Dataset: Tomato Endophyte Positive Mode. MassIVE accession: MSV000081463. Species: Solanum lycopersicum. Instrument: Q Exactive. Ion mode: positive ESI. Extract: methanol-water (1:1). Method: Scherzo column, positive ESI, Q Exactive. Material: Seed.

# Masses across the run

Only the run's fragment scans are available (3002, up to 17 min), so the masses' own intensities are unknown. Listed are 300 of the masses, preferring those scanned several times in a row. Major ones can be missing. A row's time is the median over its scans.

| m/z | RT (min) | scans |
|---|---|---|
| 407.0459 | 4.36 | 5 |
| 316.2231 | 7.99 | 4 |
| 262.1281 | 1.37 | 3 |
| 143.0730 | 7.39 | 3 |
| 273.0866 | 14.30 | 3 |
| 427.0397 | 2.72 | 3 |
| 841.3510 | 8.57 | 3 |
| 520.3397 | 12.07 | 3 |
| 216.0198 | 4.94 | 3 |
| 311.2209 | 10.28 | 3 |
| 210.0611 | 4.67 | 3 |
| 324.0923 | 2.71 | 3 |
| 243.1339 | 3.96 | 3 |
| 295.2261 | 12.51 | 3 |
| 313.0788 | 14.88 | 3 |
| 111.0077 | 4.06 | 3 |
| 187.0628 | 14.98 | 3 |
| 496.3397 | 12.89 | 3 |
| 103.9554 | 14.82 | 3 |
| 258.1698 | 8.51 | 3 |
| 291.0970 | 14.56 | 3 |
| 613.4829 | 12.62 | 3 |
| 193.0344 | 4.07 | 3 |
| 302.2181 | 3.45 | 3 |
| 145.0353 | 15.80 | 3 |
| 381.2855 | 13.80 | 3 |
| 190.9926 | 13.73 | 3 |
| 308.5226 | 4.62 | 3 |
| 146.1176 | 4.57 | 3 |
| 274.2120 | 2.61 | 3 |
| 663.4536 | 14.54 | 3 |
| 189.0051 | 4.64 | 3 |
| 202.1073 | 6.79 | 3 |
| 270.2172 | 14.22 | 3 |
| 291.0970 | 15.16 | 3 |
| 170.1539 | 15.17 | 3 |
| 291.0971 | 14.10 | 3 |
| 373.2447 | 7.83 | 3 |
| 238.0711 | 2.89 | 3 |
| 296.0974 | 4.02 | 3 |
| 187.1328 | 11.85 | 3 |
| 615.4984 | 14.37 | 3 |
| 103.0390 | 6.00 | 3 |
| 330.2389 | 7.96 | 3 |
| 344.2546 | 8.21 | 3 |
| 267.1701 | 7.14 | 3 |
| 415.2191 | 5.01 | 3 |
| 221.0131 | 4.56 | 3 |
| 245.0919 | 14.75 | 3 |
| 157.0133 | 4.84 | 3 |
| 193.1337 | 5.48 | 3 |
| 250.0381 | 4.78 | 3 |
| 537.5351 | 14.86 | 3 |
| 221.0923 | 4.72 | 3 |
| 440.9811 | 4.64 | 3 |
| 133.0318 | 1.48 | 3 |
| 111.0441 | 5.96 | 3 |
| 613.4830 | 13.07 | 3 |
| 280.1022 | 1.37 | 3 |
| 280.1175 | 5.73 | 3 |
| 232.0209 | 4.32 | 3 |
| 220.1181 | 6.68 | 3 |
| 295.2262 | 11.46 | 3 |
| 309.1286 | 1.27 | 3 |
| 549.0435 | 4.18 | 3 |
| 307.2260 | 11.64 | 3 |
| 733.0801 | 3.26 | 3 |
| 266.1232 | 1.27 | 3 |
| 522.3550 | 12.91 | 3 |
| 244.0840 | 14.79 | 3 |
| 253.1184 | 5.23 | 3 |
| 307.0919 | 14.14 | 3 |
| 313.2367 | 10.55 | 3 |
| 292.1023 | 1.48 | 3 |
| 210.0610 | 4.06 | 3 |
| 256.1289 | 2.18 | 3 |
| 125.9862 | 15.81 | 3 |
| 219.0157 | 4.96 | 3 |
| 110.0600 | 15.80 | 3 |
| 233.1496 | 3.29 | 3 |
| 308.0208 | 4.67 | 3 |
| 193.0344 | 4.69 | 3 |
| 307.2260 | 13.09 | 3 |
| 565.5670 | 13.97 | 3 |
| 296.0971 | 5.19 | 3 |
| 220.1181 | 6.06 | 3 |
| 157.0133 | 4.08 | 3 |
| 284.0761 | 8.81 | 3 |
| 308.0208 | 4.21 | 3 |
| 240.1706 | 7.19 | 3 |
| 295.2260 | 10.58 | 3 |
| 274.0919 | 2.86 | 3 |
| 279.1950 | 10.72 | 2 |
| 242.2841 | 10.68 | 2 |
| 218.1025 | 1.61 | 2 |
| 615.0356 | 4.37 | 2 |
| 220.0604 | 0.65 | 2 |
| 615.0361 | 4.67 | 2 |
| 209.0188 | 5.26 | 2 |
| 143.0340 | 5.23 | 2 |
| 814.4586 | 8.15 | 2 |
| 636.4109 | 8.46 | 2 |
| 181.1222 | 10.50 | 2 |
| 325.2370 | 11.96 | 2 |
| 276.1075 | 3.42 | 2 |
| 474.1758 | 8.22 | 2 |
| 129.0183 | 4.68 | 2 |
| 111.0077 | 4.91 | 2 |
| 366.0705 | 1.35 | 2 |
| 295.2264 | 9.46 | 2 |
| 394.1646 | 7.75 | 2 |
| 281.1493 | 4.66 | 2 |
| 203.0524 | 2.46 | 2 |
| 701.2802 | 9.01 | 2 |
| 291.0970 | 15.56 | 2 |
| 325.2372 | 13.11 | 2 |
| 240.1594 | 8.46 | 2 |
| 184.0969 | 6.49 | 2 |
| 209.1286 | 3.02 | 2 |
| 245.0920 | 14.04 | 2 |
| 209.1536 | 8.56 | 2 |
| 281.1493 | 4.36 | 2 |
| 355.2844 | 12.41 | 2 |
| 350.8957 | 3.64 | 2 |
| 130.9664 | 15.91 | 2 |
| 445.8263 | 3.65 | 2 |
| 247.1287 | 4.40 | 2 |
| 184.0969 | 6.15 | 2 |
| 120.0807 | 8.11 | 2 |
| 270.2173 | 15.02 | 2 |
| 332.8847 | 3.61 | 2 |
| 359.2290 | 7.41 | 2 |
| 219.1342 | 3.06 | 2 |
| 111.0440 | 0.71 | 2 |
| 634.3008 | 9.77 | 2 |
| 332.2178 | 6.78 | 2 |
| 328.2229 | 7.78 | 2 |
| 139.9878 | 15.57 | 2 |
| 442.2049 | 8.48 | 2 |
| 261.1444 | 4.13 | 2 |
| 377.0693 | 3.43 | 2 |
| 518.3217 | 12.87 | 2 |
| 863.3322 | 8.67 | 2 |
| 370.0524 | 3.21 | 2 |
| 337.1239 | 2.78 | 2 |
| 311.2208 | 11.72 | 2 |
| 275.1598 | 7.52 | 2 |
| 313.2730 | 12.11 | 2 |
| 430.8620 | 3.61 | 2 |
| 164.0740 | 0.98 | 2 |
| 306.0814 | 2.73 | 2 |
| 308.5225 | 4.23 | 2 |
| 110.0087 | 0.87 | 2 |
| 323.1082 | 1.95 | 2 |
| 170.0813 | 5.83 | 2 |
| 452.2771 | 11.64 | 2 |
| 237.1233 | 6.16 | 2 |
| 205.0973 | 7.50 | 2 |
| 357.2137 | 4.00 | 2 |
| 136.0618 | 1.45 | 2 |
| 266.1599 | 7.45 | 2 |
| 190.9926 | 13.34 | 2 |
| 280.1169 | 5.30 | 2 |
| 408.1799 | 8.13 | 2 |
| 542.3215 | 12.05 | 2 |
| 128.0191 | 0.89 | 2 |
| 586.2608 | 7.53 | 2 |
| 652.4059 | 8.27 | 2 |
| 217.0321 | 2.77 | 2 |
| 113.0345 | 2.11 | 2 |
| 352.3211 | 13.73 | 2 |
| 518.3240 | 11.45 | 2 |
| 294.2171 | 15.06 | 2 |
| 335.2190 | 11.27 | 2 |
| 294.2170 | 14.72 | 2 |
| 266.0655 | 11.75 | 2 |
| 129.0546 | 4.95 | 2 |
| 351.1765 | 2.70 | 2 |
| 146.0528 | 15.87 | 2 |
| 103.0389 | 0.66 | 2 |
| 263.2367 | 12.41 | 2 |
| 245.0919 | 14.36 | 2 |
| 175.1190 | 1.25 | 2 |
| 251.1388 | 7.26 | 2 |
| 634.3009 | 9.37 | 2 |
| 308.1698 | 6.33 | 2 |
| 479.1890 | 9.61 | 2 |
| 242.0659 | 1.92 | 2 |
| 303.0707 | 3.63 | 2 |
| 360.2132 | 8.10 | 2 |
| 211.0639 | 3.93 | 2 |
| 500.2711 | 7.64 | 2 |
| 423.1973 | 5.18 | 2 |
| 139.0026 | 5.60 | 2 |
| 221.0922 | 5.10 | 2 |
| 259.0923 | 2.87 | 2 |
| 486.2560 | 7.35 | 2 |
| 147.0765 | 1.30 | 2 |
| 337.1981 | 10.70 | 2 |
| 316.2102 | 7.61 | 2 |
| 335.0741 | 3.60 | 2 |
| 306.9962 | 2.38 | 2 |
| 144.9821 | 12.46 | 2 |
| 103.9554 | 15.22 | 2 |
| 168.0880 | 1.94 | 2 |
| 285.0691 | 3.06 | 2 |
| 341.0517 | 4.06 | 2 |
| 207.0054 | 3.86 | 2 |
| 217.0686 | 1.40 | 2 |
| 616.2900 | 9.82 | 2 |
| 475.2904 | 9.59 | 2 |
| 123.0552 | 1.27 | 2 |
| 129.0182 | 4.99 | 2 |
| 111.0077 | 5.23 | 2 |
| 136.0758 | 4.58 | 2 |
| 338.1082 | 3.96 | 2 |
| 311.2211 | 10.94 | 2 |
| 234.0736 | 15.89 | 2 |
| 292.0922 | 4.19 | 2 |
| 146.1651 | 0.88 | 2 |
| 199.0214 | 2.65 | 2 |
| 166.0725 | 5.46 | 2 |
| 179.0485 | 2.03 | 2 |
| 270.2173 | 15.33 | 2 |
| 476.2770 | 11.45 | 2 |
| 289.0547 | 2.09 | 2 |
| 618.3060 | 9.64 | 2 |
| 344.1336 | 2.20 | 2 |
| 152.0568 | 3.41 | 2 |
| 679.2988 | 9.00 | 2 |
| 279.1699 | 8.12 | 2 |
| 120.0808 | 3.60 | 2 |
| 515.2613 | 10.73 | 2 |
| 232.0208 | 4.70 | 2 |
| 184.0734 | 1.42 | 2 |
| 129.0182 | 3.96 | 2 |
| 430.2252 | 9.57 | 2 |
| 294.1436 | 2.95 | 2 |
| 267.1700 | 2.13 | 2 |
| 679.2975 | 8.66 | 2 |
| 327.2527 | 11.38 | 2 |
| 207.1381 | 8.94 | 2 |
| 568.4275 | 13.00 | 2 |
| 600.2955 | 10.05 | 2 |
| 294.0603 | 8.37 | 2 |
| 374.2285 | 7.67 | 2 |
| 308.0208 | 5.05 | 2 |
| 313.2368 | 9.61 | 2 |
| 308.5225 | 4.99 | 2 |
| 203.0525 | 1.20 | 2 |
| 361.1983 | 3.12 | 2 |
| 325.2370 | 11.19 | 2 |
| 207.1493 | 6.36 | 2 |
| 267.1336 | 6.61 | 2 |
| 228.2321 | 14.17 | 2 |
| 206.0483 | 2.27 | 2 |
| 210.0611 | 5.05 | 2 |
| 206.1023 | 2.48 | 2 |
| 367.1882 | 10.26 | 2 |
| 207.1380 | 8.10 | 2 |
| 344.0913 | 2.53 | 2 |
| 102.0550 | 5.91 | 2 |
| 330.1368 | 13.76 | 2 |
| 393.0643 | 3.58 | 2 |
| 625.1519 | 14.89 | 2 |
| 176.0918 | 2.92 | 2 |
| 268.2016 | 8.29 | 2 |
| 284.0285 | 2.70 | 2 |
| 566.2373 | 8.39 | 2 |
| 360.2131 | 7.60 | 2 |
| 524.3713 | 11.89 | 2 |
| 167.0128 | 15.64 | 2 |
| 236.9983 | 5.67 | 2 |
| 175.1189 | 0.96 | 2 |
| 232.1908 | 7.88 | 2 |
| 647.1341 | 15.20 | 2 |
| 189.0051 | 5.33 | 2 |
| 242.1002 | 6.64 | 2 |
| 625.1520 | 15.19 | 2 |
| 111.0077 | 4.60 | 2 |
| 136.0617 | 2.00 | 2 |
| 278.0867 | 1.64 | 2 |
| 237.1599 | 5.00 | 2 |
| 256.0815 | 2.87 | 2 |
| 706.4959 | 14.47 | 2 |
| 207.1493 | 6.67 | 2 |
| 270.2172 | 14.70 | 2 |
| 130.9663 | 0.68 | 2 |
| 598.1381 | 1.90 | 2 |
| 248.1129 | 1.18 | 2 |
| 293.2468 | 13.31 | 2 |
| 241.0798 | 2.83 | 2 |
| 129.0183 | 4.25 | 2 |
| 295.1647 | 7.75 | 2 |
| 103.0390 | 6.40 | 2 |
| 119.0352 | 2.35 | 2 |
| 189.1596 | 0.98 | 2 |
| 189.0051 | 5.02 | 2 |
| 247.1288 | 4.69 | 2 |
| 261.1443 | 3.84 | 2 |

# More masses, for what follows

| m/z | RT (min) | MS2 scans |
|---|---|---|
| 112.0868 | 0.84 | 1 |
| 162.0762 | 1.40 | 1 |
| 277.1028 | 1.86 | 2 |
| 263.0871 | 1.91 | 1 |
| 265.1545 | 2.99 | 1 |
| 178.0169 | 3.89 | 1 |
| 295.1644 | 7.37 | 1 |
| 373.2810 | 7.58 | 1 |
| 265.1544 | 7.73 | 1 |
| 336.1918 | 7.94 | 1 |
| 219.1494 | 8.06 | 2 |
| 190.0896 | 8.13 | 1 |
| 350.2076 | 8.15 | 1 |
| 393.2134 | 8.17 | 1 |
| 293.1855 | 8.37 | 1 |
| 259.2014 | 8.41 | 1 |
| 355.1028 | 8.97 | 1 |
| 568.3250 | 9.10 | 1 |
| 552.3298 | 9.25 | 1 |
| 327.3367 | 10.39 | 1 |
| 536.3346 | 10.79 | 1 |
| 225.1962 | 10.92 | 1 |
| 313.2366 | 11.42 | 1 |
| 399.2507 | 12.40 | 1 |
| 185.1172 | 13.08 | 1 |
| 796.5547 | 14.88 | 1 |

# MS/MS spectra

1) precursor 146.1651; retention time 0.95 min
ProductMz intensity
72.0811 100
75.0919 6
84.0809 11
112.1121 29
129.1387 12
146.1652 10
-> Neutral formula C7H19N3 ([M+H]+); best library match spermidine, SMILES NCCCCNCCCN.
Fragment ions:
72.0811 = C4H10N+
75.0919 = C3H11N2+
129.1387 = C7H17N2+
146.1652 = precursor

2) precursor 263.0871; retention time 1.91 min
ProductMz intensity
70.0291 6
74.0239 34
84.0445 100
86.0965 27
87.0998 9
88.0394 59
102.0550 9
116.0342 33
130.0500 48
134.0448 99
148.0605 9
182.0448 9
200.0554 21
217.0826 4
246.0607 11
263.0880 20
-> [M+H]+ of C9H14N2O7; best candidate, uncertain: Glutamylaspartate, NC(CCC(=O)NC(CC(=O)O)C(=O)O)C(=O)O.
Fragment ions:
70.0291 = C3H4NO+
74.0239 = C2H4NO2+
84.0445 = C4H6NO+
86.0965 = C5H12N+
88.0394 = C3H6NO2+
102.0550 = C4H8NO2+
116.0342 = C4H6NO3+
130.0500 = C5H8NO3+
134.0448 = C4H8NO4+
148.0605 = C5H10NO4+
182.0448 = C8H8NO4+
200.0554 = C8H10NO5+
217.0826 = C8H13N2O5+
246.0607 = C9H12NO7+
263.0880 = precursor
Possible structures for C9H14N2O7 [M+H]+ (probability):
Glutamylaspartate, NC(CCC(=O)NC(CC(=O)O)C(=O)O)C(=O)O: 0.67
none of these: 0.33

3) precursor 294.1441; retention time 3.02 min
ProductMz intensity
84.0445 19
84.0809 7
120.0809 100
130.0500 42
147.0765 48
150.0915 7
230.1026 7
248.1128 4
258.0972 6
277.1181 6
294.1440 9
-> [M+H]+ of C14H19N3O4. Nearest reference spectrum Phe-Gln, NC(=O)CCC(NC(=O)C(N)Cc1ccccc1)C(=O)O; the fit is partial, so an isomer is as likely.
Fragment ions:
84.0445 = C4H6NO+
84.0809 = C5H10N+
120.0809 = C8H10N+
130.0500 = C5H8NO3+
147.0765 = C5H11N2O3+
277.1181 = C14H17N2O4+
294.1440 = precursor

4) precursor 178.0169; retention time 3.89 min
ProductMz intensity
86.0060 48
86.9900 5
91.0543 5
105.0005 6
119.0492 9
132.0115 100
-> Likely Tidiacic, O=C(O)C1CSC(C(=O)O)N1 (C5H7NO4S, [M+H]+).
Fragment ions:
86.0060 = C3H4NS+
86.9900 = C3H3OS+
105.0005 = C3H5O2S+
132.0115 = C4H6NO2S+
Possible structures for C5H7NO4S [M+H]+ (probability):
Tidiacic, O=C(O)C1CSC(C(=O)O)N1: 0.72
2-(oxaldehydoylamino)-3-sulfanylpropanoic acid, O=CC(=O)NC(CS)C(=O)O: 0.04
none of these: 0.24

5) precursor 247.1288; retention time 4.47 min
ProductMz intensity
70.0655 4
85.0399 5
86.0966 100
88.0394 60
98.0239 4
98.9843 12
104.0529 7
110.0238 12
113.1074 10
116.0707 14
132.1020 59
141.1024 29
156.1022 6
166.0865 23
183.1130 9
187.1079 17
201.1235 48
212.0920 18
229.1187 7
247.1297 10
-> Level 3: C10H18N2O5 | [M+H]+ | aspartylleucine or isomer | CC(C)CC(NC(=O)C(N)CC(=O)O)C(=O)O.
Fragment ions:
70.0655 = C4H8N+
85.0399 = C3H5N2O+
86.0966 = C5H12N+
88.0394 = C3H6NO2+
98.0239 = C4H4NO2+
110.0238 = C5H4NO2+
113.1074 = C6H13N2+
116.0707 = C5H10NO2+
132.1020 = C6H14NO2+
141.1024 = C7H13N2O+
156.1022 = C8H14NO2+
166.0865 = C9H12NO2+
183.1130 = C9H15N2O2+
187.1079 = C8H15N2O3+
201.1235 = C9H17N2O3+
212.0920 = C10H14NO4+
229.1187 = C10H17N2O4+
247.1297 = precursor

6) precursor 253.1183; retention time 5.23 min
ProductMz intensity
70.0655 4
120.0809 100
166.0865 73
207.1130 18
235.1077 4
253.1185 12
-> Tentative: Ser-phe (C12H16N2O4, [M+H]+), NC(CO)C(=O)NC(Cc1ccccc1)C(=O)O, or a close isomer.
Fragment ions:
70.0655 = C4H8N+
120.0809 = C8H10N+
166.0865 = C9H12NO2+
207.1130 = C11H15N2O2+
235.1077 = C12H15N2O3+
253.1185 = precursor

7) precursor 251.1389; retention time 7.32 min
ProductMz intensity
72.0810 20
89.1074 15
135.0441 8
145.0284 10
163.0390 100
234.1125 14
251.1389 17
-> [M+H]+ of Caffeoyl putrescin (C13H18N2O3); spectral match. NCCCCNC(=O)C=Cc1ccc(O)c(O)c1.
Fragment ions:
72.0810 = C4H10N+
89.1074 = C4H13N2+
135.0441 = C8H7O2+
163.0390 = C9H7O3+ caffeoyl acylium
234.1125 = C13H16NO3+
251.1389 = precursor

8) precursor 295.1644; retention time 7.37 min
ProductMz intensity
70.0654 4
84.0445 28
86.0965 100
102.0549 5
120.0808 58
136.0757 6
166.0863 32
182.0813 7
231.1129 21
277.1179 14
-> [M+H]+ of C15H22N2O4; a weak lead is H-Leu-Tyr-OH, CC(C)CC(N)C(=O)NC(Cc1ccc(O)cc1)C(=O)O or something close to it.
Fragment ions:
70.0654 = C4H8N+
84.0445 = C4H6NO+
86.0965 = C5H12N+
102.0549 = C4H8NO2+
120.0808 = C8H10N+
136.0757 = C8H10NO+
166.0863 = C9H12NO2+
182.0813 = C9H12NO3+
231.1129 = C13H15N2O2+

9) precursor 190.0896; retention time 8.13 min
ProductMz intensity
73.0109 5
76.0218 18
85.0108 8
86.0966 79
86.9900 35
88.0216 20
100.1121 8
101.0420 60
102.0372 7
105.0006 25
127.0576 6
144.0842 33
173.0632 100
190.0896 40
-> [M+H]+ of C8H15NO2S; best candidate, uncertain: 2-(2-methylpropyl)-1,3-thiazolidine-4-carboxylic acid, CC(C)CC1NC(C(=O)O)CS1. Likely class: Carboxylic acids and derivatives.
Fragment ions:
73.0109 = C3H5S+
76.0218 = C2H6NS+
85.0108 = C4H5S+
86.0966 = C5H12N+
86.9900 = C3H3OS+
88.0216 = C3H6NS+
100.1121 = C6H14N+
101.0420 = C5H9S+
102.0372 = C4H8NS+
105.0006 = C3H5O2S+
127.0576 = C7H11S+
144.0842 = C7H14NS+
173.0632 = C8H13O2S+
190.0896 = precursor
Possible structures for C8H15NO2S [M+H]+ (probability):
2-(2-methylpropyl)-1,3-thiazolidine-4-carboxylic acid, CC(C)CC1NC(C(=O)O)CS1: 0.68
2-butan-2-yl-1,3-thiazolidine-4-carboxylic acid, CCC(C)C1NC(C(=O)O)CS1: 0.05
none of these: 0.27

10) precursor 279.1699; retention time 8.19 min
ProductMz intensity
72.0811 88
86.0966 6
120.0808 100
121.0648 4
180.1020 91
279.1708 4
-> [M+H]+ of C15H22N2O3; a weak lead is COC(=O)C(Cc1ccccc1)NC(=O)C(N)C(C)C or something close to it.
Fragment ions:
72.0811 = C4H10N+
86.0966 = C5H12N+
120.0808 = C8H10N+
121.0648 = C8H9O+
180.1020 = C10H14NO2+
279.1708 = precursor

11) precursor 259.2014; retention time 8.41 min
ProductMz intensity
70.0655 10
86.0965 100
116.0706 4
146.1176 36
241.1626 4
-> [M+H]+ of C13H26N2O3; a weak lead is Leu-leu-ome, COC(=O)C(CC(C)C)NC(=O)C(N)CC(C)C or something close to it.
Fragment ions:
70.0655 = C4H8N+
86.0965 = C5H12N+
116.0706 = C5H10NO2+
146.1176 = C7H16NO2+

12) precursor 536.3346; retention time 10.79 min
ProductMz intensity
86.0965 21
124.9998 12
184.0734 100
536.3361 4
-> A weak lead: LPC 18:2;O, C26H50NO8P, [M+H]+.
Fragment ions:
86.0965 = C5H12N+
124.9998 = C2H6O4P+
184.0734 = C5H15NO4P+
536.3361 = precursor

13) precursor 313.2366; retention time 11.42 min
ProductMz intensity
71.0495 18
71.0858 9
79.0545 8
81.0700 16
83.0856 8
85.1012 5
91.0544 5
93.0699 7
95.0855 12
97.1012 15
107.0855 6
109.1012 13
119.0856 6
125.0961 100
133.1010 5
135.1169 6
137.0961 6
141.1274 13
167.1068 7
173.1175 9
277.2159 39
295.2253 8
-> A weak lead: FA 18:2;O2, C18H32O4, [M+H]+.
Fragment ions:
71.0495 = C4H7O+
71.0858 = C5H11+
79.0545 = C6H7+
81.0700 = C6H9+
83.0856 = C6H11+
85.1012 = C6H13+
91.0544 = C7H7+
93.0699 = C7H9+
95.0855 = C7H11+
97.1012 = C7H13+
107.0855 = C8H11+
109.1012 = C8H13+
119.0856 = C9H11+
125.0961 = C8H13O+
133.1010 = C10H13+
135.1169 = C10H15+
137.0961 = C9H13O+
141.1274 = C9H17O+
167.1068 = C10H15O2+
173.1175 = C9H17O3+
277.2159 = C18H29O2+

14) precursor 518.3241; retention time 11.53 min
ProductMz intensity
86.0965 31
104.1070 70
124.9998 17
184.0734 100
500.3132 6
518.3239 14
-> Level 3: LPC 18:3 | C26H48NO7P | [M+H]+. The chain is known only by its carbons and double bonds.
Fragment ions:
86.0965 = C5H12N+
104.1070 = C5H14NO+
124.9998 = C2H6O4P+
184.0734 = C5H15NO4P+
500.3132 = C26H47NO6P+
518.3239 = precursor

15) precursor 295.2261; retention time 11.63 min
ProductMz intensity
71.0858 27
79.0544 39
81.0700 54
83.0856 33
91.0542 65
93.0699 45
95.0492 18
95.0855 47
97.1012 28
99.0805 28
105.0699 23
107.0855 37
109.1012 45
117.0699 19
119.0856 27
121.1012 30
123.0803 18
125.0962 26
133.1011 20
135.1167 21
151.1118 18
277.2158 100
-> This mass peaks at the same time as that of scan 13, and the two masses fit one molecule, C18H32O4, as [M+H]+ there and [M+H-H2O]+ here. Without that clue: Tentative: FA 18:3;O (C18H30O3, [M+H]+).
Fragment ions:
71.0858 = C5H11+
79.0544 = C6H7+
81.0700 = C6H9+
83.0856 = C6H11+
91.0542 = C7H7+
93.0699 = C7H9+
95.0492 = C6H7O+
95.0855 = C7H11+
97.1012 = C7H13+
99.0805 = C6H11O+
105.0699 = C8H9+
107.0855 = C8H11+
109.1012 = C8H13+
119.0856 = C9H11+
121.1012 = C9H13+
123.0803 = C8H11O+
125.0962 = C8H13O+
133.1011 = C10H13+
135.1167 = C10H15+
151.1118 = C10H15O+
277.2158 = C18H29O2+

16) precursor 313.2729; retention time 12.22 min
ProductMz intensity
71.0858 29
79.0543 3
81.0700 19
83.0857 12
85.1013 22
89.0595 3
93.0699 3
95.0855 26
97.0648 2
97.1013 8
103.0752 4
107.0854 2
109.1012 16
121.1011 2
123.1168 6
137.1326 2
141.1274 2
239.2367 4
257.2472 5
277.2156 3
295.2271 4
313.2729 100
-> Probably MG 16:0, C19H38O4, as [M+H-H2O]+.
Fragment ions:
71.0858 = C5H11+
79.0543 = C6H7+
81.0700 = C6H9+
83.0857 = C6H11+
85.1013 = C6H13+
93.0699 = C7H9+
95.0855 = C7H11+
97.0648 = C6H9O+
97.1013 = C7H13+
103.0752 = C5H11O2+
107.0854 = C8H11+
109.1012 = C8H13+
121.1011 = C9H13+
123.1168 = C9H15+
137.1326 = C10H17+
141.1274 = C9H17O+
239.2367 = C16H31O+
257.2472 = C16H33O2+
313.2729 = precursor

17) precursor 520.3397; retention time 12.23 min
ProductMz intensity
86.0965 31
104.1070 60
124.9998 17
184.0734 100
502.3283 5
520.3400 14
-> Level 3: LPC 18:2 | C26H50NO7P | [M+H]+.
Fragment ions:
86.0965 = C5H12N+
104.1070 = C5H14NO+
124.9998 = C2H6O4P+
184.0734 = C5H15NO4P+
502.3283 = C26H49NO6P+
520.3400 = precursor

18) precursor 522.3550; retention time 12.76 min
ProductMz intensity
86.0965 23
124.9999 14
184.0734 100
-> Level 3: LPC 18:1 | C26H52NO7P | [M+H]+.
Fragment ions:
86.0965 = C5H12N+
124.9999 = C2H6O4P+
184.0734 = C5H15NO4P+

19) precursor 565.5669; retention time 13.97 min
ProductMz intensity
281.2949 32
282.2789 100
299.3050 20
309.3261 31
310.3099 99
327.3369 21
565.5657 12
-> [M+H]+ of C36H72N2O2; probably N-[2-(hexadecanoylamino)ethyl]octadecanamide, CCCCCCCCCCCCCCCCCC(=O)NCCNC(=O)CCCCCCCCCCCCCCC or a near isomer. Likely class: Fatty Acyls.
Fragment ions:
281.2949 = C18H37N2+
282.2789 = C18H36NO+
299.3050 = C18H39N2O+
309.3261 = C20H41N2+
310.3099 = C20H40NO+
327.3369 = C20H43N2O+
565.5657 = precursor

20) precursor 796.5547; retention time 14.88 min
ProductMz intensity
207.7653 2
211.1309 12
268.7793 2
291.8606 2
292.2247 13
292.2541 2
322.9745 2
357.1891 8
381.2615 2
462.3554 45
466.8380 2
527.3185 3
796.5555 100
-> [M+Na]+ of C42H79NO11; a weak lead is Rhizoleucinoside, CCCCCCCC(CC(=O)NC(CO)CC(C)C)OC(=O)CC(CCCCCCC)OC(=O)CC(CCCCCCC)OC1OC(C)C(O)C(O)C1O or something close to it. Likely class: Fatty Acyls.
Fragment ions:
211.1309 = C10H20NaO3+
292.2247 = C16H31NNaO2+
357.1891 = C16H30NaO7+
381.2615 = C20H38NaO5+
462.3554 = C26H49NNaO4+
527.3185 = C26H48NaO9+
796.5555 = precursor

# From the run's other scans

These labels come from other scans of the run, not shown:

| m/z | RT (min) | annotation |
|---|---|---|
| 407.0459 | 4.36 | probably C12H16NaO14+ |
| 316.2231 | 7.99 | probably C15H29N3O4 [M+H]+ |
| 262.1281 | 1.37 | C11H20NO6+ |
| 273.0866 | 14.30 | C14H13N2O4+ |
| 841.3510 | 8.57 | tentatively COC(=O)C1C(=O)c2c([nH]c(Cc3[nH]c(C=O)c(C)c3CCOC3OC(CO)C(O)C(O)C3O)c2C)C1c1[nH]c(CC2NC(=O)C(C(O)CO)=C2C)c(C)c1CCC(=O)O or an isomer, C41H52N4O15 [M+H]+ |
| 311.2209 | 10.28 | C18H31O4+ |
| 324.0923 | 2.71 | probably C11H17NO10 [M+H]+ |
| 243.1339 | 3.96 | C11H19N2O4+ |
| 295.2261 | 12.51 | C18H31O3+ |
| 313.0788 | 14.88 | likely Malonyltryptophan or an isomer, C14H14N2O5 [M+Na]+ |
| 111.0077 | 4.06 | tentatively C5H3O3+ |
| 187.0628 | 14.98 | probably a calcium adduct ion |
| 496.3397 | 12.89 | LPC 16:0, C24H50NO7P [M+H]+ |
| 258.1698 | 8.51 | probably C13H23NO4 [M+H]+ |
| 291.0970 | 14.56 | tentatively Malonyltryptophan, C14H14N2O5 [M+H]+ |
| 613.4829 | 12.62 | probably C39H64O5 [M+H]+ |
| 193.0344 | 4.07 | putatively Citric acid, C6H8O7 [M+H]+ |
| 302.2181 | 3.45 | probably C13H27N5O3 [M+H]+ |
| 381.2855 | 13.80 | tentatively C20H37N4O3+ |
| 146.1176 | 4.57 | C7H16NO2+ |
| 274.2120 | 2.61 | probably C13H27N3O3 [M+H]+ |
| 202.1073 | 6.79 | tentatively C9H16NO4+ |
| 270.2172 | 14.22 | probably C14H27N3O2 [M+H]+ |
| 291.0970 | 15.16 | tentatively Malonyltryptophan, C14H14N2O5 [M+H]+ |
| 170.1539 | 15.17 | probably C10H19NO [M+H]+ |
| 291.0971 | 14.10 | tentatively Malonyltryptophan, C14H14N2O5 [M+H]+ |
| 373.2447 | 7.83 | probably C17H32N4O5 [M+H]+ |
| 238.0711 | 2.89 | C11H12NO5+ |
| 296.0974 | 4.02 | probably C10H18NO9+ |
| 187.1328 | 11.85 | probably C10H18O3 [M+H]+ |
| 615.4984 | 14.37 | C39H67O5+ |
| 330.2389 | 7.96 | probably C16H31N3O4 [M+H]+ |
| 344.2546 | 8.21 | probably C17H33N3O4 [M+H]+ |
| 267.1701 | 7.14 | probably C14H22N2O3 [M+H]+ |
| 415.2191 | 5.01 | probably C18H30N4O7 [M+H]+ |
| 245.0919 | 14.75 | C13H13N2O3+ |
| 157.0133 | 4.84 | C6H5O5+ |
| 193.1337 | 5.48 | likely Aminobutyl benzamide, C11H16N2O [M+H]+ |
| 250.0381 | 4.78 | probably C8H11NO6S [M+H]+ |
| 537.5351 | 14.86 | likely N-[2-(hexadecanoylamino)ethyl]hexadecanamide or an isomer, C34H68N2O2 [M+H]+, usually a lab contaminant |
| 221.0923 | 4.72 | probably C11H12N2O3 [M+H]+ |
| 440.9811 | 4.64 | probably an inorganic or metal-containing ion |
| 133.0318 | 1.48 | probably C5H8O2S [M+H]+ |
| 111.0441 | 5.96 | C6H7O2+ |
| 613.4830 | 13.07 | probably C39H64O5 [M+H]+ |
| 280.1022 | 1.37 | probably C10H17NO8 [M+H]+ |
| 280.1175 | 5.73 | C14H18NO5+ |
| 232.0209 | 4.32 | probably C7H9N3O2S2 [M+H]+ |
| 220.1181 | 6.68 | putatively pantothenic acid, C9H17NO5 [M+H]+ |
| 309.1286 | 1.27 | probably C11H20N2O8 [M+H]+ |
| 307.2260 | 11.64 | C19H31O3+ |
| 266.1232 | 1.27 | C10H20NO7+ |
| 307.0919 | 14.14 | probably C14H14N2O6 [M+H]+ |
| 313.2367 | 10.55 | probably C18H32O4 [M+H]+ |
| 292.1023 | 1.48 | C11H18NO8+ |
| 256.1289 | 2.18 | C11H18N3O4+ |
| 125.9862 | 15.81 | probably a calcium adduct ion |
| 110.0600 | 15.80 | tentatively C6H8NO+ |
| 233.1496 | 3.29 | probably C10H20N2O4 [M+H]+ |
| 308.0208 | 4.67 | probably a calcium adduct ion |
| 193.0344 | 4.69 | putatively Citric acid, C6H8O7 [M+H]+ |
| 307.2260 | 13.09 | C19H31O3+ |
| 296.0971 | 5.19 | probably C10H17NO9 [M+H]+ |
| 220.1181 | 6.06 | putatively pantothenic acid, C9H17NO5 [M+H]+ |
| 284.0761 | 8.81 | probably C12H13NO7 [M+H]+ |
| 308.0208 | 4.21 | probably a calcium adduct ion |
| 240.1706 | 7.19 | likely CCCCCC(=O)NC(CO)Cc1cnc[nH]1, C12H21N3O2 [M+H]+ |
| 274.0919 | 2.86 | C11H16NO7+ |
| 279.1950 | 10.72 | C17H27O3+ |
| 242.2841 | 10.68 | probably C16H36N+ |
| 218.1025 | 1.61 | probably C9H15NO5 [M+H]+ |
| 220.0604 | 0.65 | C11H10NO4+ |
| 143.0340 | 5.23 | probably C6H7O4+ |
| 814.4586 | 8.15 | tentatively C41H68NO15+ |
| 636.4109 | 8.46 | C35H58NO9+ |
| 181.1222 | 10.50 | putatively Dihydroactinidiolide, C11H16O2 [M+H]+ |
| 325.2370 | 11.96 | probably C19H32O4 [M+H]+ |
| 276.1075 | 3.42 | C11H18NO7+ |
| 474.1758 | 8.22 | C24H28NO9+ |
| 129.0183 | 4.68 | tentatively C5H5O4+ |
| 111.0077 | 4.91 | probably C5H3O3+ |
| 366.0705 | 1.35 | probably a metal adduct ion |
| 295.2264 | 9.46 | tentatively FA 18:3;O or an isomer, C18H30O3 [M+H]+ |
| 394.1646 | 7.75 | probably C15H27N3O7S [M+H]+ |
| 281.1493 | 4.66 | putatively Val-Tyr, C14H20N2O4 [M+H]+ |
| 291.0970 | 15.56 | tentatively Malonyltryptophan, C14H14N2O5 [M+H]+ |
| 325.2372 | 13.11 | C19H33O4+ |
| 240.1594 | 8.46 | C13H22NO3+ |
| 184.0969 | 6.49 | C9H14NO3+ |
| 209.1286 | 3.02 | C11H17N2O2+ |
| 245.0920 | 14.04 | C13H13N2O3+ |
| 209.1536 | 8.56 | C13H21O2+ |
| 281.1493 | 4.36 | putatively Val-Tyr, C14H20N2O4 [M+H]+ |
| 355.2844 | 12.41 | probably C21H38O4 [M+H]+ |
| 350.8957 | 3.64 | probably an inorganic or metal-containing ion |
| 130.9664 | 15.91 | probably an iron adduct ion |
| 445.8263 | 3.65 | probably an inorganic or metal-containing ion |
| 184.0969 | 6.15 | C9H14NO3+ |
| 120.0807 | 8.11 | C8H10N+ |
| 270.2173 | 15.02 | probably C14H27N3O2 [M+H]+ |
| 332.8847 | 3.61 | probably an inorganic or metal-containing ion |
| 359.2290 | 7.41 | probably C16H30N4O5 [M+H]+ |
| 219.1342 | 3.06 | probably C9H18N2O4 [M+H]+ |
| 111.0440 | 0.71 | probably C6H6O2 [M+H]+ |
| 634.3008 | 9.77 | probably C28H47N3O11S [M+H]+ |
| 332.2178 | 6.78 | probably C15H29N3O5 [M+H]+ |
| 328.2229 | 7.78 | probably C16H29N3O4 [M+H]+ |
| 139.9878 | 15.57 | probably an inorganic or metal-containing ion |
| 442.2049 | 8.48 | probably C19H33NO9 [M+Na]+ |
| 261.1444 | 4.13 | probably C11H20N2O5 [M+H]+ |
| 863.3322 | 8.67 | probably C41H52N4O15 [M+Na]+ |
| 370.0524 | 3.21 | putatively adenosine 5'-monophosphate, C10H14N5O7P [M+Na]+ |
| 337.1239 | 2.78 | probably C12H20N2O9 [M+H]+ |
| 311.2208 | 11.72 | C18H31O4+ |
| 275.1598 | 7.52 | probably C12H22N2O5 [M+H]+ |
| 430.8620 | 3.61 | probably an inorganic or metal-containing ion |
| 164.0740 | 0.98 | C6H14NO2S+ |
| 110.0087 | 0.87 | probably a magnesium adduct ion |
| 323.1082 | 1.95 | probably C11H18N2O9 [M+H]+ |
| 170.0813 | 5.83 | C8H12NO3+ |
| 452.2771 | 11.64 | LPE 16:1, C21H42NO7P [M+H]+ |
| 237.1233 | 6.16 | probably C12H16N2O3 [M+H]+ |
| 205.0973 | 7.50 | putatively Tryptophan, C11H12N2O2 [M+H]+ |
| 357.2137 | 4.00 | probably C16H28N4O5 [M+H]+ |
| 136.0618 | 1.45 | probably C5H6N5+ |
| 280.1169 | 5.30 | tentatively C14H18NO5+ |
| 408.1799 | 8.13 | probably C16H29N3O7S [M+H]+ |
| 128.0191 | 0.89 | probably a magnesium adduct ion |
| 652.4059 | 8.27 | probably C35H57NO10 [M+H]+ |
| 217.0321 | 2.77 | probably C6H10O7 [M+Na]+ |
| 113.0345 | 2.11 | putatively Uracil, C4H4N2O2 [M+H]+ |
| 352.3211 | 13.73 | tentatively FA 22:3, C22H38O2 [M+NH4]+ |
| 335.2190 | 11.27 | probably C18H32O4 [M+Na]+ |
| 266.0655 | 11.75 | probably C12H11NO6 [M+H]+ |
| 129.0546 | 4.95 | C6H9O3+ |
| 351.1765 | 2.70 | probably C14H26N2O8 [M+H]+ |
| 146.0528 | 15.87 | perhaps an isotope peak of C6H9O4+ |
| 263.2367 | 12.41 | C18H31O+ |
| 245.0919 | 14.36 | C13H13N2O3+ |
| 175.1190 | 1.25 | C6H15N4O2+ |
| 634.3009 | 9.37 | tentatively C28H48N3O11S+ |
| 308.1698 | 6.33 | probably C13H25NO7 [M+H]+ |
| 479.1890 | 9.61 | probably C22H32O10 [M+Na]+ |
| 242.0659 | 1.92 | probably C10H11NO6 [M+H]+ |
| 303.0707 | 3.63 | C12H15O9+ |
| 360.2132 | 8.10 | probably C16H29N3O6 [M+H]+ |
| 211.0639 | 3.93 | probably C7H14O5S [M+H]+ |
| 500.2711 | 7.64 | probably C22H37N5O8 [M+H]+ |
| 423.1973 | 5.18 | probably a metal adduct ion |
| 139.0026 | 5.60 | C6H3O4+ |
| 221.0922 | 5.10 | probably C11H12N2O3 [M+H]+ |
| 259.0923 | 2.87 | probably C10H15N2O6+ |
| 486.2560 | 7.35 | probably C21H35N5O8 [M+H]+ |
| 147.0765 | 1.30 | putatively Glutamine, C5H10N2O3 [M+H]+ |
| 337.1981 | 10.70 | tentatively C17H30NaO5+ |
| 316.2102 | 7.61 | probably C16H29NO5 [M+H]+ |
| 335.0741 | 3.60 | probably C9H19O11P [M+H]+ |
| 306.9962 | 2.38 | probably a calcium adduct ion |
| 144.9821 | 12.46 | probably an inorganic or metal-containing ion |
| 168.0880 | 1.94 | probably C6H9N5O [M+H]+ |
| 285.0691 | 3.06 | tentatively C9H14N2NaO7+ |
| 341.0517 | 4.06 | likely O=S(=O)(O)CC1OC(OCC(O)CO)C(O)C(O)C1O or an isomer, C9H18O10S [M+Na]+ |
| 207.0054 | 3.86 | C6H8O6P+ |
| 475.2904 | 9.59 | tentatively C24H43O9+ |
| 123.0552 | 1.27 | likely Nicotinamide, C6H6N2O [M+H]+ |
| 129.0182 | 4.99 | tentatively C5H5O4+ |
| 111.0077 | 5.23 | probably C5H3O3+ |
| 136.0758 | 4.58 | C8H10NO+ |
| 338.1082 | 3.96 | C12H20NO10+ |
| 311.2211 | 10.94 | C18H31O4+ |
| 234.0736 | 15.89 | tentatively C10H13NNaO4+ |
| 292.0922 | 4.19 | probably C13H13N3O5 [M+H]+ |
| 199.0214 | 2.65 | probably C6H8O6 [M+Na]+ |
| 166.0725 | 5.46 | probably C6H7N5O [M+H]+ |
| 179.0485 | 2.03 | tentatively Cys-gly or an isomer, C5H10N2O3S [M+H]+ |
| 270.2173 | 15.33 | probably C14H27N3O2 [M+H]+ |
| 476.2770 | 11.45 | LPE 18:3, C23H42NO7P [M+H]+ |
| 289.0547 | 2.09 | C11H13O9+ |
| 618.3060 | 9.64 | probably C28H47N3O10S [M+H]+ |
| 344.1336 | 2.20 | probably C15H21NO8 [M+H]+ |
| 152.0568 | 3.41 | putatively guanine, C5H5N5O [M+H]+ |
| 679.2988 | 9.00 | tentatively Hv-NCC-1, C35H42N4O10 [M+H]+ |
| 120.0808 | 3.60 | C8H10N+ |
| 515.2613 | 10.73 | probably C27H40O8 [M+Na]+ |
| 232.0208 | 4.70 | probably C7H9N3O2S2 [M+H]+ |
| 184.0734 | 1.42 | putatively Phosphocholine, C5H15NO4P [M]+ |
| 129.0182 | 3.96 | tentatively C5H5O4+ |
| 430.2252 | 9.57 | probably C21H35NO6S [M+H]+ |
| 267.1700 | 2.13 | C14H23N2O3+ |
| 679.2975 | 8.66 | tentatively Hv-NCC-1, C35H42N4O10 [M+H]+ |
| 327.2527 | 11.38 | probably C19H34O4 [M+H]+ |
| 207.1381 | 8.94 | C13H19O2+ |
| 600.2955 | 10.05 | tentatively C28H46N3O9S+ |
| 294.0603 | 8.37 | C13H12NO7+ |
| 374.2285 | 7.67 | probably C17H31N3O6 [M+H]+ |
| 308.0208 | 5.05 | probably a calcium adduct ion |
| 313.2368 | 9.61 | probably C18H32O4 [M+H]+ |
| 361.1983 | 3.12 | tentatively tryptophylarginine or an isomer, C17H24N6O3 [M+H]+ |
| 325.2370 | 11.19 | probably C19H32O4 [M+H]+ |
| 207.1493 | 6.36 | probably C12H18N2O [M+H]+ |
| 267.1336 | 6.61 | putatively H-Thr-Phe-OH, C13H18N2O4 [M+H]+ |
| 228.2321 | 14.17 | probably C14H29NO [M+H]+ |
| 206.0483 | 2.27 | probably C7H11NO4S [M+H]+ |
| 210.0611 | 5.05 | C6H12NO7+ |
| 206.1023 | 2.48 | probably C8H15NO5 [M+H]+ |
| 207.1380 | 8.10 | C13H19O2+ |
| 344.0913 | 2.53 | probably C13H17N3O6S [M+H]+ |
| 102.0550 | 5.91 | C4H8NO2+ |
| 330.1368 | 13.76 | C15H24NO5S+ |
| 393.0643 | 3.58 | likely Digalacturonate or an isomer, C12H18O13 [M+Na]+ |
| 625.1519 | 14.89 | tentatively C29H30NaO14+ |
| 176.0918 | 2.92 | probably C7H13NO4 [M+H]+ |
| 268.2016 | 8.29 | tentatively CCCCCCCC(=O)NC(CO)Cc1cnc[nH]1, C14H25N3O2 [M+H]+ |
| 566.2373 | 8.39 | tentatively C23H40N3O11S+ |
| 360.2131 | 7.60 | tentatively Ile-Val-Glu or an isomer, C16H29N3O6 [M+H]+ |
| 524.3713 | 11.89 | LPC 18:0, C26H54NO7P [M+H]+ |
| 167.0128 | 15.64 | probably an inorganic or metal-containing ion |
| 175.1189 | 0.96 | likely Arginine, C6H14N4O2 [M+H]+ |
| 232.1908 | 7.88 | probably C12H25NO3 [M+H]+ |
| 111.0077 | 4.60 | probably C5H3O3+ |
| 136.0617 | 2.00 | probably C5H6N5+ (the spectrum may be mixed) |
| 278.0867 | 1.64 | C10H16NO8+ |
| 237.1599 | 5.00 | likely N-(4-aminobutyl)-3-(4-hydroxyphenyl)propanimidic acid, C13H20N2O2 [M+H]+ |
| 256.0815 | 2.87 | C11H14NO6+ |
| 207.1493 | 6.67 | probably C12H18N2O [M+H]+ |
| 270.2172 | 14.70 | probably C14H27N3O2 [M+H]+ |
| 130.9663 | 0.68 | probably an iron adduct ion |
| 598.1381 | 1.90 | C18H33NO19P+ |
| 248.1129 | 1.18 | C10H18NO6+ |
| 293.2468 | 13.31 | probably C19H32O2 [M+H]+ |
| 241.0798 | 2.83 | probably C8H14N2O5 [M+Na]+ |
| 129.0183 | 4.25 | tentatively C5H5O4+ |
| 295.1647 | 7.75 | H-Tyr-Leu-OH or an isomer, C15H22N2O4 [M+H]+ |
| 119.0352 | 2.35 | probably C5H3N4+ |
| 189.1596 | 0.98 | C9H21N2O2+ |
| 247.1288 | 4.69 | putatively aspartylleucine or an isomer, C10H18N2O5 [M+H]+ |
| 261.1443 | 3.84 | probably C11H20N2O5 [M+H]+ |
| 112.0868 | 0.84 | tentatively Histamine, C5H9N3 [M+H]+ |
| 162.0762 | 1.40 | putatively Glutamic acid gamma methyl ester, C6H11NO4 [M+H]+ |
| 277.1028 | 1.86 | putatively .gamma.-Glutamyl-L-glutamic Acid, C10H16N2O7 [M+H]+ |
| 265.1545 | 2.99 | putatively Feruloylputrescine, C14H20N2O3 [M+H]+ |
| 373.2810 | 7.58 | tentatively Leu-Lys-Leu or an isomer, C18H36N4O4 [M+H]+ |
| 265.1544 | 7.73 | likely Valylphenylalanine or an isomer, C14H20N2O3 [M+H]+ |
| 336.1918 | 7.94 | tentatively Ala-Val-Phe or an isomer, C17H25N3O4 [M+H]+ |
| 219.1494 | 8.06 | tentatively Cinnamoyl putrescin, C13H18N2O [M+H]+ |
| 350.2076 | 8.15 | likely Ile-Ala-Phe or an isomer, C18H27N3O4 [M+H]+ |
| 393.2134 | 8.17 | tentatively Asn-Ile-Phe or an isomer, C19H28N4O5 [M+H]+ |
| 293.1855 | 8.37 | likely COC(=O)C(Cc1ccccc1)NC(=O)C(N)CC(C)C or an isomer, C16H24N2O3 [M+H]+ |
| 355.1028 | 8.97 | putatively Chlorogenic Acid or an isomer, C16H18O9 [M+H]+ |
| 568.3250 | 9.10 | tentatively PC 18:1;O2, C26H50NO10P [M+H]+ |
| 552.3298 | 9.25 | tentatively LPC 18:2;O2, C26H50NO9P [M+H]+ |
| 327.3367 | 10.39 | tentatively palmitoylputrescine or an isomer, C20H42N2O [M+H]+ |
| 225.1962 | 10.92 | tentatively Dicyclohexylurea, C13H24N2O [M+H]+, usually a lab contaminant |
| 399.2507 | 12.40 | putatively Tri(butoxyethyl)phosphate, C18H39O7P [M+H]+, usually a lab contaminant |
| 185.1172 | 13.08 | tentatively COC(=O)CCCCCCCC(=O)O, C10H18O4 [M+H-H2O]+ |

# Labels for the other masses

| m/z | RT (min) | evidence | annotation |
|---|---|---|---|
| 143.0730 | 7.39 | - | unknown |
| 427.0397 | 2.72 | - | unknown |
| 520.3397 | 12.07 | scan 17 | LPC 18:2, C26H50NO7P [M+H]+ |
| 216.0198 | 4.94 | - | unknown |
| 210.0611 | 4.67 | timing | probably [M+NH4]+ of the molecule that gives 193.0344 (putatively Citric acid) |
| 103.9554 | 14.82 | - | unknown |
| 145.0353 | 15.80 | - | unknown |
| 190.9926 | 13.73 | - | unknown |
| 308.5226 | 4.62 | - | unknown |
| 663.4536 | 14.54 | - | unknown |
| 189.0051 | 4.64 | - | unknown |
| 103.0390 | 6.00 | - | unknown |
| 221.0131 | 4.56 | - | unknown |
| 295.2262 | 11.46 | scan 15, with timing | tentatively FA 18:3;O or an isomer, C18H30O3 [M+H]+, though it may just be [M+H-H2O]+ of the molecule that gives 313.2366 (tentatively FA 18:2;O2) |
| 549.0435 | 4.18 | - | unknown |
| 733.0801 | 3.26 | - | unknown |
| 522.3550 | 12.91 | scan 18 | LPC 18:1, C26H52NO7P [M+H]+ |
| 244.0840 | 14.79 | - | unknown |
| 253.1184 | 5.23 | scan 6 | tentatively Ser-phe or an isomer, C12H16N2O4 [M+H]+ |
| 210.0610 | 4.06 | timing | probably [M+NH4]+ of the molecule that gives 193.0344 (putatively Citric acid) |
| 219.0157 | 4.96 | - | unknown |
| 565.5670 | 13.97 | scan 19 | likely N-[2-(hexadecanoylamino)ethyl]octadecanamide or an isomer, C36H72N2O2 [M+H]+, usually a lab contaminant |
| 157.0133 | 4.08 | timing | probably [M+H-2H2O]+ of the molecule that gives 193.0344 (putatively Citric acid) |
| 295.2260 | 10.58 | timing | probably [M+H-H2O]+ of the molecule that gives 313.2367 (C18H32O4) |
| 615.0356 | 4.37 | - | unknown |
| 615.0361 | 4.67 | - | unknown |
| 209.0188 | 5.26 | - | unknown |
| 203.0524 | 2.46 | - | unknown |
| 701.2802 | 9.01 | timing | probably [M+Na]+ of the molecule that gives 679.2988 (tentatively Hv-NCC-1) |
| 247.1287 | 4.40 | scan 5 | tentatively aspartylleucine or an isomer, C10H18N2O5 [M+H]+ |
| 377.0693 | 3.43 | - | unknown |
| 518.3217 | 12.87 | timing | probably [M+Na]+ of the molecule that gives 496.3397 (LPC 16:0) |
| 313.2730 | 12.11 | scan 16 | likely MG 16:0, C19H38O4 [M+H-H2O]+ |
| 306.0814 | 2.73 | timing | probably [M+H-H2O]+ of the molecule that gives 324.0923 (C11H17NO10) |
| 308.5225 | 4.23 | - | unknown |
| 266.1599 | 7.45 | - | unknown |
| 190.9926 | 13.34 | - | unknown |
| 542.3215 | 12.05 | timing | probably [M+Na]+ of the molecule that gives 520.3397 (LPC 18:2) |
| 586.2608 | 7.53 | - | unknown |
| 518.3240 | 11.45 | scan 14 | LPC 18:3, C26H48NO7P [M+H]+ |
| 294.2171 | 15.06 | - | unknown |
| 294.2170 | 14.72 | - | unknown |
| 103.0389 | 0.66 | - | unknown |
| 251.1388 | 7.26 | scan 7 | putatively Caffeoyl putrescin, C13H18N2O3 [M+H]+ |
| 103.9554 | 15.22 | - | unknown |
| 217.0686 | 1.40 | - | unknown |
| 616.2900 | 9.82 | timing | probably [M+H-H2O]+ of the molecule that gives 634.3008 (C28H47N3O11S) |
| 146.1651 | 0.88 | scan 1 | putatively spermidine, C7H19N3 [M+H]+ |
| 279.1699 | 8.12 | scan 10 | tentatively COC(=O)C(Cc1ccccc1)NC(=O)C(N)C(C)C or an isomer, C15H22N2O3 [M+H]+ |
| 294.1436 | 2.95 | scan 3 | tentatively Phe-Gln or an isomer, C14H19N3O4 [M+H]+ |
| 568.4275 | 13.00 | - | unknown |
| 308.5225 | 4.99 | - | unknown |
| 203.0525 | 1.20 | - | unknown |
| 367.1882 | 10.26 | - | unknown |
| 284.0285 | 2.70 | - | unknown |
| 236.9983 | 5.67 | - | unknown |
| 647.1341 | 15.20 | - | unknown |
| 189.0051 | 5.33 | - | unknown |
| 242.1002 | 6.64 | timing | probably [M+Na]+ of the molecule that gives 220.1181 (putatively pantothenic acid) |
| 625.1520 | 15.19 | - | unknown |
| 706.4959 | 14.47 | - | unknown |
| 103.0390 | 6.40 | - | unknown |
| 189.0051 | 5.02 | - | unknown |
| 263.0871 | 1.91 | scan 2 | tentatively Glutamylaspartate, C9H14N2O7 [M+H]+ |
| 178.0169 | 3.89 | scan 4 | likely Tidiacic, C5H7NO4S [M+H]+ |
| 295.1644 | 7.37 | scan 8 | tentatively H-Leu-Tyr-OH or an isomer, C15H22N2O4 [M+H]+ |
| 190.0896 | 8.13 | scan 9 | tentatively 2-(2-methylpropyl)-1,3-thiazolidine-4-carboxylic acid, C8H15NO2S [M+H]+ |
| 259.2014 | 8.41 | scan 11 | tentatively Leu-leu-ome or an isomer, C13H26N2O3 [M+H]+ |
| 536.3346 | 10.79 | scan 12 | tentatively LPC 18:2;O, C26H50NO8P [M+H]+ |
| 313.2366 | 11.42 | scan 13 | tentatively FA 18:2;O2, C18H32O4 [M+H]+ |
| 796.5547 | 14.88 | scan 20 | tentatively Rhizoleucinoside or an isomer, C42H79NO11 [M+Na]+ |

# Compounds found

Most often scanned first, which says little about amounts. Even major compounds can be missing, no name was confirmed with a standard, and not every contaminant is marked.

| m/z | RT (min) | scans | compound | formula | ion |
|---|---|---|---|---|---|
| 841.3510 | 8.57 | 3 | tentatively COC(=O)C1C(=O)c2c([nH]c(Cc3[nH]c(C=O)c(C)c3CCOC3OC(CO)C(O)C(O)C3O)c2C)C1c1[nH]c(CC2NC(=O)C(C(O)CO)=C2C)c(C)c1CCC(=O)O or an isomer | C41H52N4O15 | [M+H]+ |
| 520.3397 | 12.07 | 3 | LPC 18:2 | C26H50NO7P | [M+H]+ |
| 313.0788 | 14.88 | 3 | likely Malonyltryptophan or an isomer | C14H14N2O5 | [M+Na]+ |
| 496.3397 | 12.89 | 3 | LPC 16:0 | C24H50NO7P | [M+H]+ |
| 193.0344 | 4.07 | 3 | putatively Citric acid | C6H8O7 | [M+H]+ |
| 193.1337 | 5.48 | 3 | likely Aminobutyl benzamide | C11H16N2O | [M+H]+ |
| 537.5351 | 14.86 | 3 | likely N-[2-(hexadecanoylamino)ethyl]hexadecanamide or an isomer, usually a lab contaminant | C34H68N2O2 | [M+H]+ |
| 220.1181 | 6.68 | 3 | putatively pantothenic acid | C9H17NO5 | [M+H]+ |
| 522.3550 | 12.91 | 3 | LPC 18:1 | C26H52NO7P | [M+H]+ |
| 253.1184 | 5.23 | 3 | tentatively Ser-phe or an isomer | C12H16N2O4 | [M+H]+ |
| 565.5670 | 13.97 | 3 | likely N-[2-(hexadecanoylamino)ethyl]octadecanamide or an isomer, usually a lab contaminant | C36H72N2O2 | [M+H]+ |
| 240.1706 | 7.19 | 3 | likely CCCCCC(=O)NC(CO)Cc1cnc[nH]1 | C12H21N3O2 | [M+H]+ |
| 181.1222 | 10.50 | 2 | putatively Dihydroactinidiolide | C11H16O2 | [M+H]+ |
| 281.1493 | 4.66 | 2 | putatively Val-Tyr | C14H20N2O4 | [M+H]+ |
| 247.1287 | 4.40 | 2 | tentatively aspartylleucine or an isomer | C10H18N2O5 | [M+H]+ |
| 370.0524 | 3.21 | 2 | putatively adenosine 5'-monophosphate | C10H14N5O7P | [M+Na]+ |
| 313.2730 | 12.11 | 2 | likely MG 16:0 | C19H38O4 | [M+H-H2O]+ |
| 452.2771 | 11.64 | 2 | LPE 16:1 | C21H42NO7P | [M+H]+ |
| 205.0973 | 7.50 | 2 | putatively Tryptophan | C11H12N2O2 | [M+H]+ |
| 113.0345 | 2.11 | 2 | putatively Uracil | C4H4N2O2 | [M+H]+ |
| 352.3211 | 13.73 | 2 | tentatively FA 22:3 | C22H38O2 | [M+NH4]+ |
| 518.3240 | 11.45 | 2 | LPC 18:3 | C26H48NO7P | [M+H]+ |
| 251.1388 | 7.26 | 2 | putatively Caffeoyl putrescin | C13H18N2O3 | [M+H]+ |
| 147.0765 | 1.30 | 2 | putatively Glutamine | C5H10N2O3 | [M+H]+ |
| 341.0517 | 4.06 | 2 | likely O=S(=O)(O)CC1OC(OCC(O)CO)C(O)C(O)C1O or an isomer | C9H18O10S | [M+Na]+ |
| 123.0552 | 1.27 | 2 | likely Nicotinamide | C6H6N2O | [M+H]+ |
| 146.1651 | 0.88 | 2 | putatively spermidine | C7H19N3 | [M+H]+ |
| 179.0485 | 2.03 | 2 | tentatively Cys-gly or an isomer | C5H10N2O3S | [M+H]+ |
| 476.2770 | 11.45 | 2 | LPE 18:3 | C23H42NO7P | [M+H]+ |
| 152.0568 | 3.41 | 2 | putatively guanine | C5H5N5O | [M+H]+ |
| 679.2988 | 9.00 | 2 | tentatively Hv-NCC-1 | C35H42N4O10 | [M+H]+ |
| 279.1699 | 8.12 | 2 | tentatively COC(=O)C(Cc1ccccc1)NC(=O)C(N)C(C)C or an isomer | C15H22N2O3 | [M+H]+ |
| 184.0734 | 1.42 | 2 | putatively Phosphocholine | C5H15NO4P | [M]+ |
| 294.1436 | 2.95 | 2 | tentatively Phe-Gln or an isomer | C14H19N3O4 | [M+H]+ |
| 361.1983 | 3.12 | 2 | tentatively tryptophylarginine or an isomer | C17H24N6O3 | [M+H]+ |
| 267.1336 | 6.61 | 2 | putatively H-Thr-Phe-OH | C13H18N2O4 | [M+H]+ |
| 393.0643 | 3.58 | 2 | likely Digalacturonate or an isomer | C12H18O13 | [M+Na]+ |
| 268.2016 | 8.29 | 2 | tentatively CCCCCCCC(=O)NC(CO)Cc1cnc[nH]1 | C14H25N3O2 | [M+H]+ |
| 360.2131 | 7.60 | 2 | tentatively Ile-Val-Glu or an isomer | C16H29N3O6 | [M+H]+ |
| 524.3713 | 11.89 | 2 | LPC 18:0 | C26H54NO7P | [M+H]+ |
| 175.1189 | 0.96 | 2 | likely Arginine | C6H14N4O2 | [M+H]+ |
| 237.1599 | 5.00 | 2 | likely N-(4-aminobutyl)-3-(4-hydroxyphenyl)propanimidic acid | C13H20N2O2 | [M+H]+ |
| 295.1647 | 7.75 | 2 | H-Tyr-Leu-OH or an isomer | C15H22N2O4 | [M+H]+ |
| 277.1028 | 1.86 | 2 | putatively .gamma.-Glutamyl-L-glutamic Acid | C10H16N2O7 | [M+H]+ |
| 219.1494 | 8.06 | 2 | tentatively Cinnamoyl putrescin | C13H18N2O | [M+H]+ |
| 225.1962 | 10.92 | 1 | tentatively Dicyclohexylurea, usually a lab contaminant | C13H24N2O | [M+H]+ |
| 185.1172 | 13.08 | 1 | tentatively COC(=O)CCCCCCCC(=O)O | C10H18O4 | [M+H-H2O]+ |
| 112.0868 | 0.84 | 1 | tentatively Histamine | C5H9N3 | [M+H]+ |
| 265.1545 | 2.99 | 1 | putatively Feruloylputrescine | C14H20N2O3 | [M+H]+ |
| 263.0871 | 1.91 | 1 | tentatively Glutamylaspartate | C9H14N2O7 | [M+H]+ |
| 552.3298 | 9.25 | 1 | tentatively LPC 18:2;O2 | C26H50NO9P | [M+H]+ |
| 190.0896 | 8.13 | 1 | tentatively 2-(2-methylpropyl)-1,3-thiazolidine-4-carboxylic acid | C8H15NO2S | [M+H]+ |
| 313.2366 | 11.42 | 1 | tentatively FA 18:2;O2 | C18H32O4 | [M+H]+ |
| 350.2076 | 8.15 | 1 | likely Ile-Ala-Phe or an isomer | C18H27N3O4 | [M+H]+ |
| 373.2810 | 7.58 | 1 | tentatively Leu-Lys-Leu or an isomer | C18H36N4O4 | [M+H]+ |
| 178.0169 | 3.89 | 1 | likely Tidiacic | C5H7NO4S | [M+H]+ |
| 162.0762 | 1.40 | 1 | putatively Glutamic acid gamma methyl ester | C6H11NO4 | [M+H]+ |
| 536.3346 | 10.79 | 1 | tentatively LPC 18:2;O | C26H50NO8P | [M+H]+ |
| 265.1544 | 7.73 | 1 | likely Valylphenylalanine or an isomer | C14H20N2O3 | [M+H]+ |
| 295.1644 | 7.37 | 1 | tentatively H-Leu-Tyr-OH or an isomer | C15H22N2O4 | [M+H]+ |
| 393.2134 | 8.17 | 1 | tentatively Asn-Ile-Phe or an isomer | C19H28N4O5 | [M+H]+ |
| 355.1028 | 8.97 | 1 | putatively Chlorogenic Acid or an isomer | C16H18O9 | [M+H]+ |
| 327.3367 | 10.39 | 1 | tentatively palmitoylputrescine or an isomer | C20H42N2O | [M+H]+ |
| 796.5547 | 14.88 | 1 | tentatively Rhizoleucinoside or an isomer | C42H79NO11 | [M+Na]+ |
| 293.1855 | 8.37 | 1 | likely COC(=O)C(Cc1ccccc1)NC(=O)C(N)CC(C)C or an isomer | C16H24N2O3 | [M+H]+ |
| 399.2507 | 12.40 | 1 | putatively Tri(butoxyethyl)phosphate, usually a lab contaminant | C18H39O7P | [M+H]+ |
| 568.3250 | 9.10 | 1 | tentatively PC 18:1;O2 | C26H50NO10P | [M+H]+ |
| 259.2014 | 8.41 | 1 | tentatively Leu-leu-ome or an isomer | C13H26N2O3 | [M+H]+ |
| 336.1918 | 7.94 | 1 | tentatively Ala-Val-Phe or an isomer | C17H25N3O4 | [M+H]+ |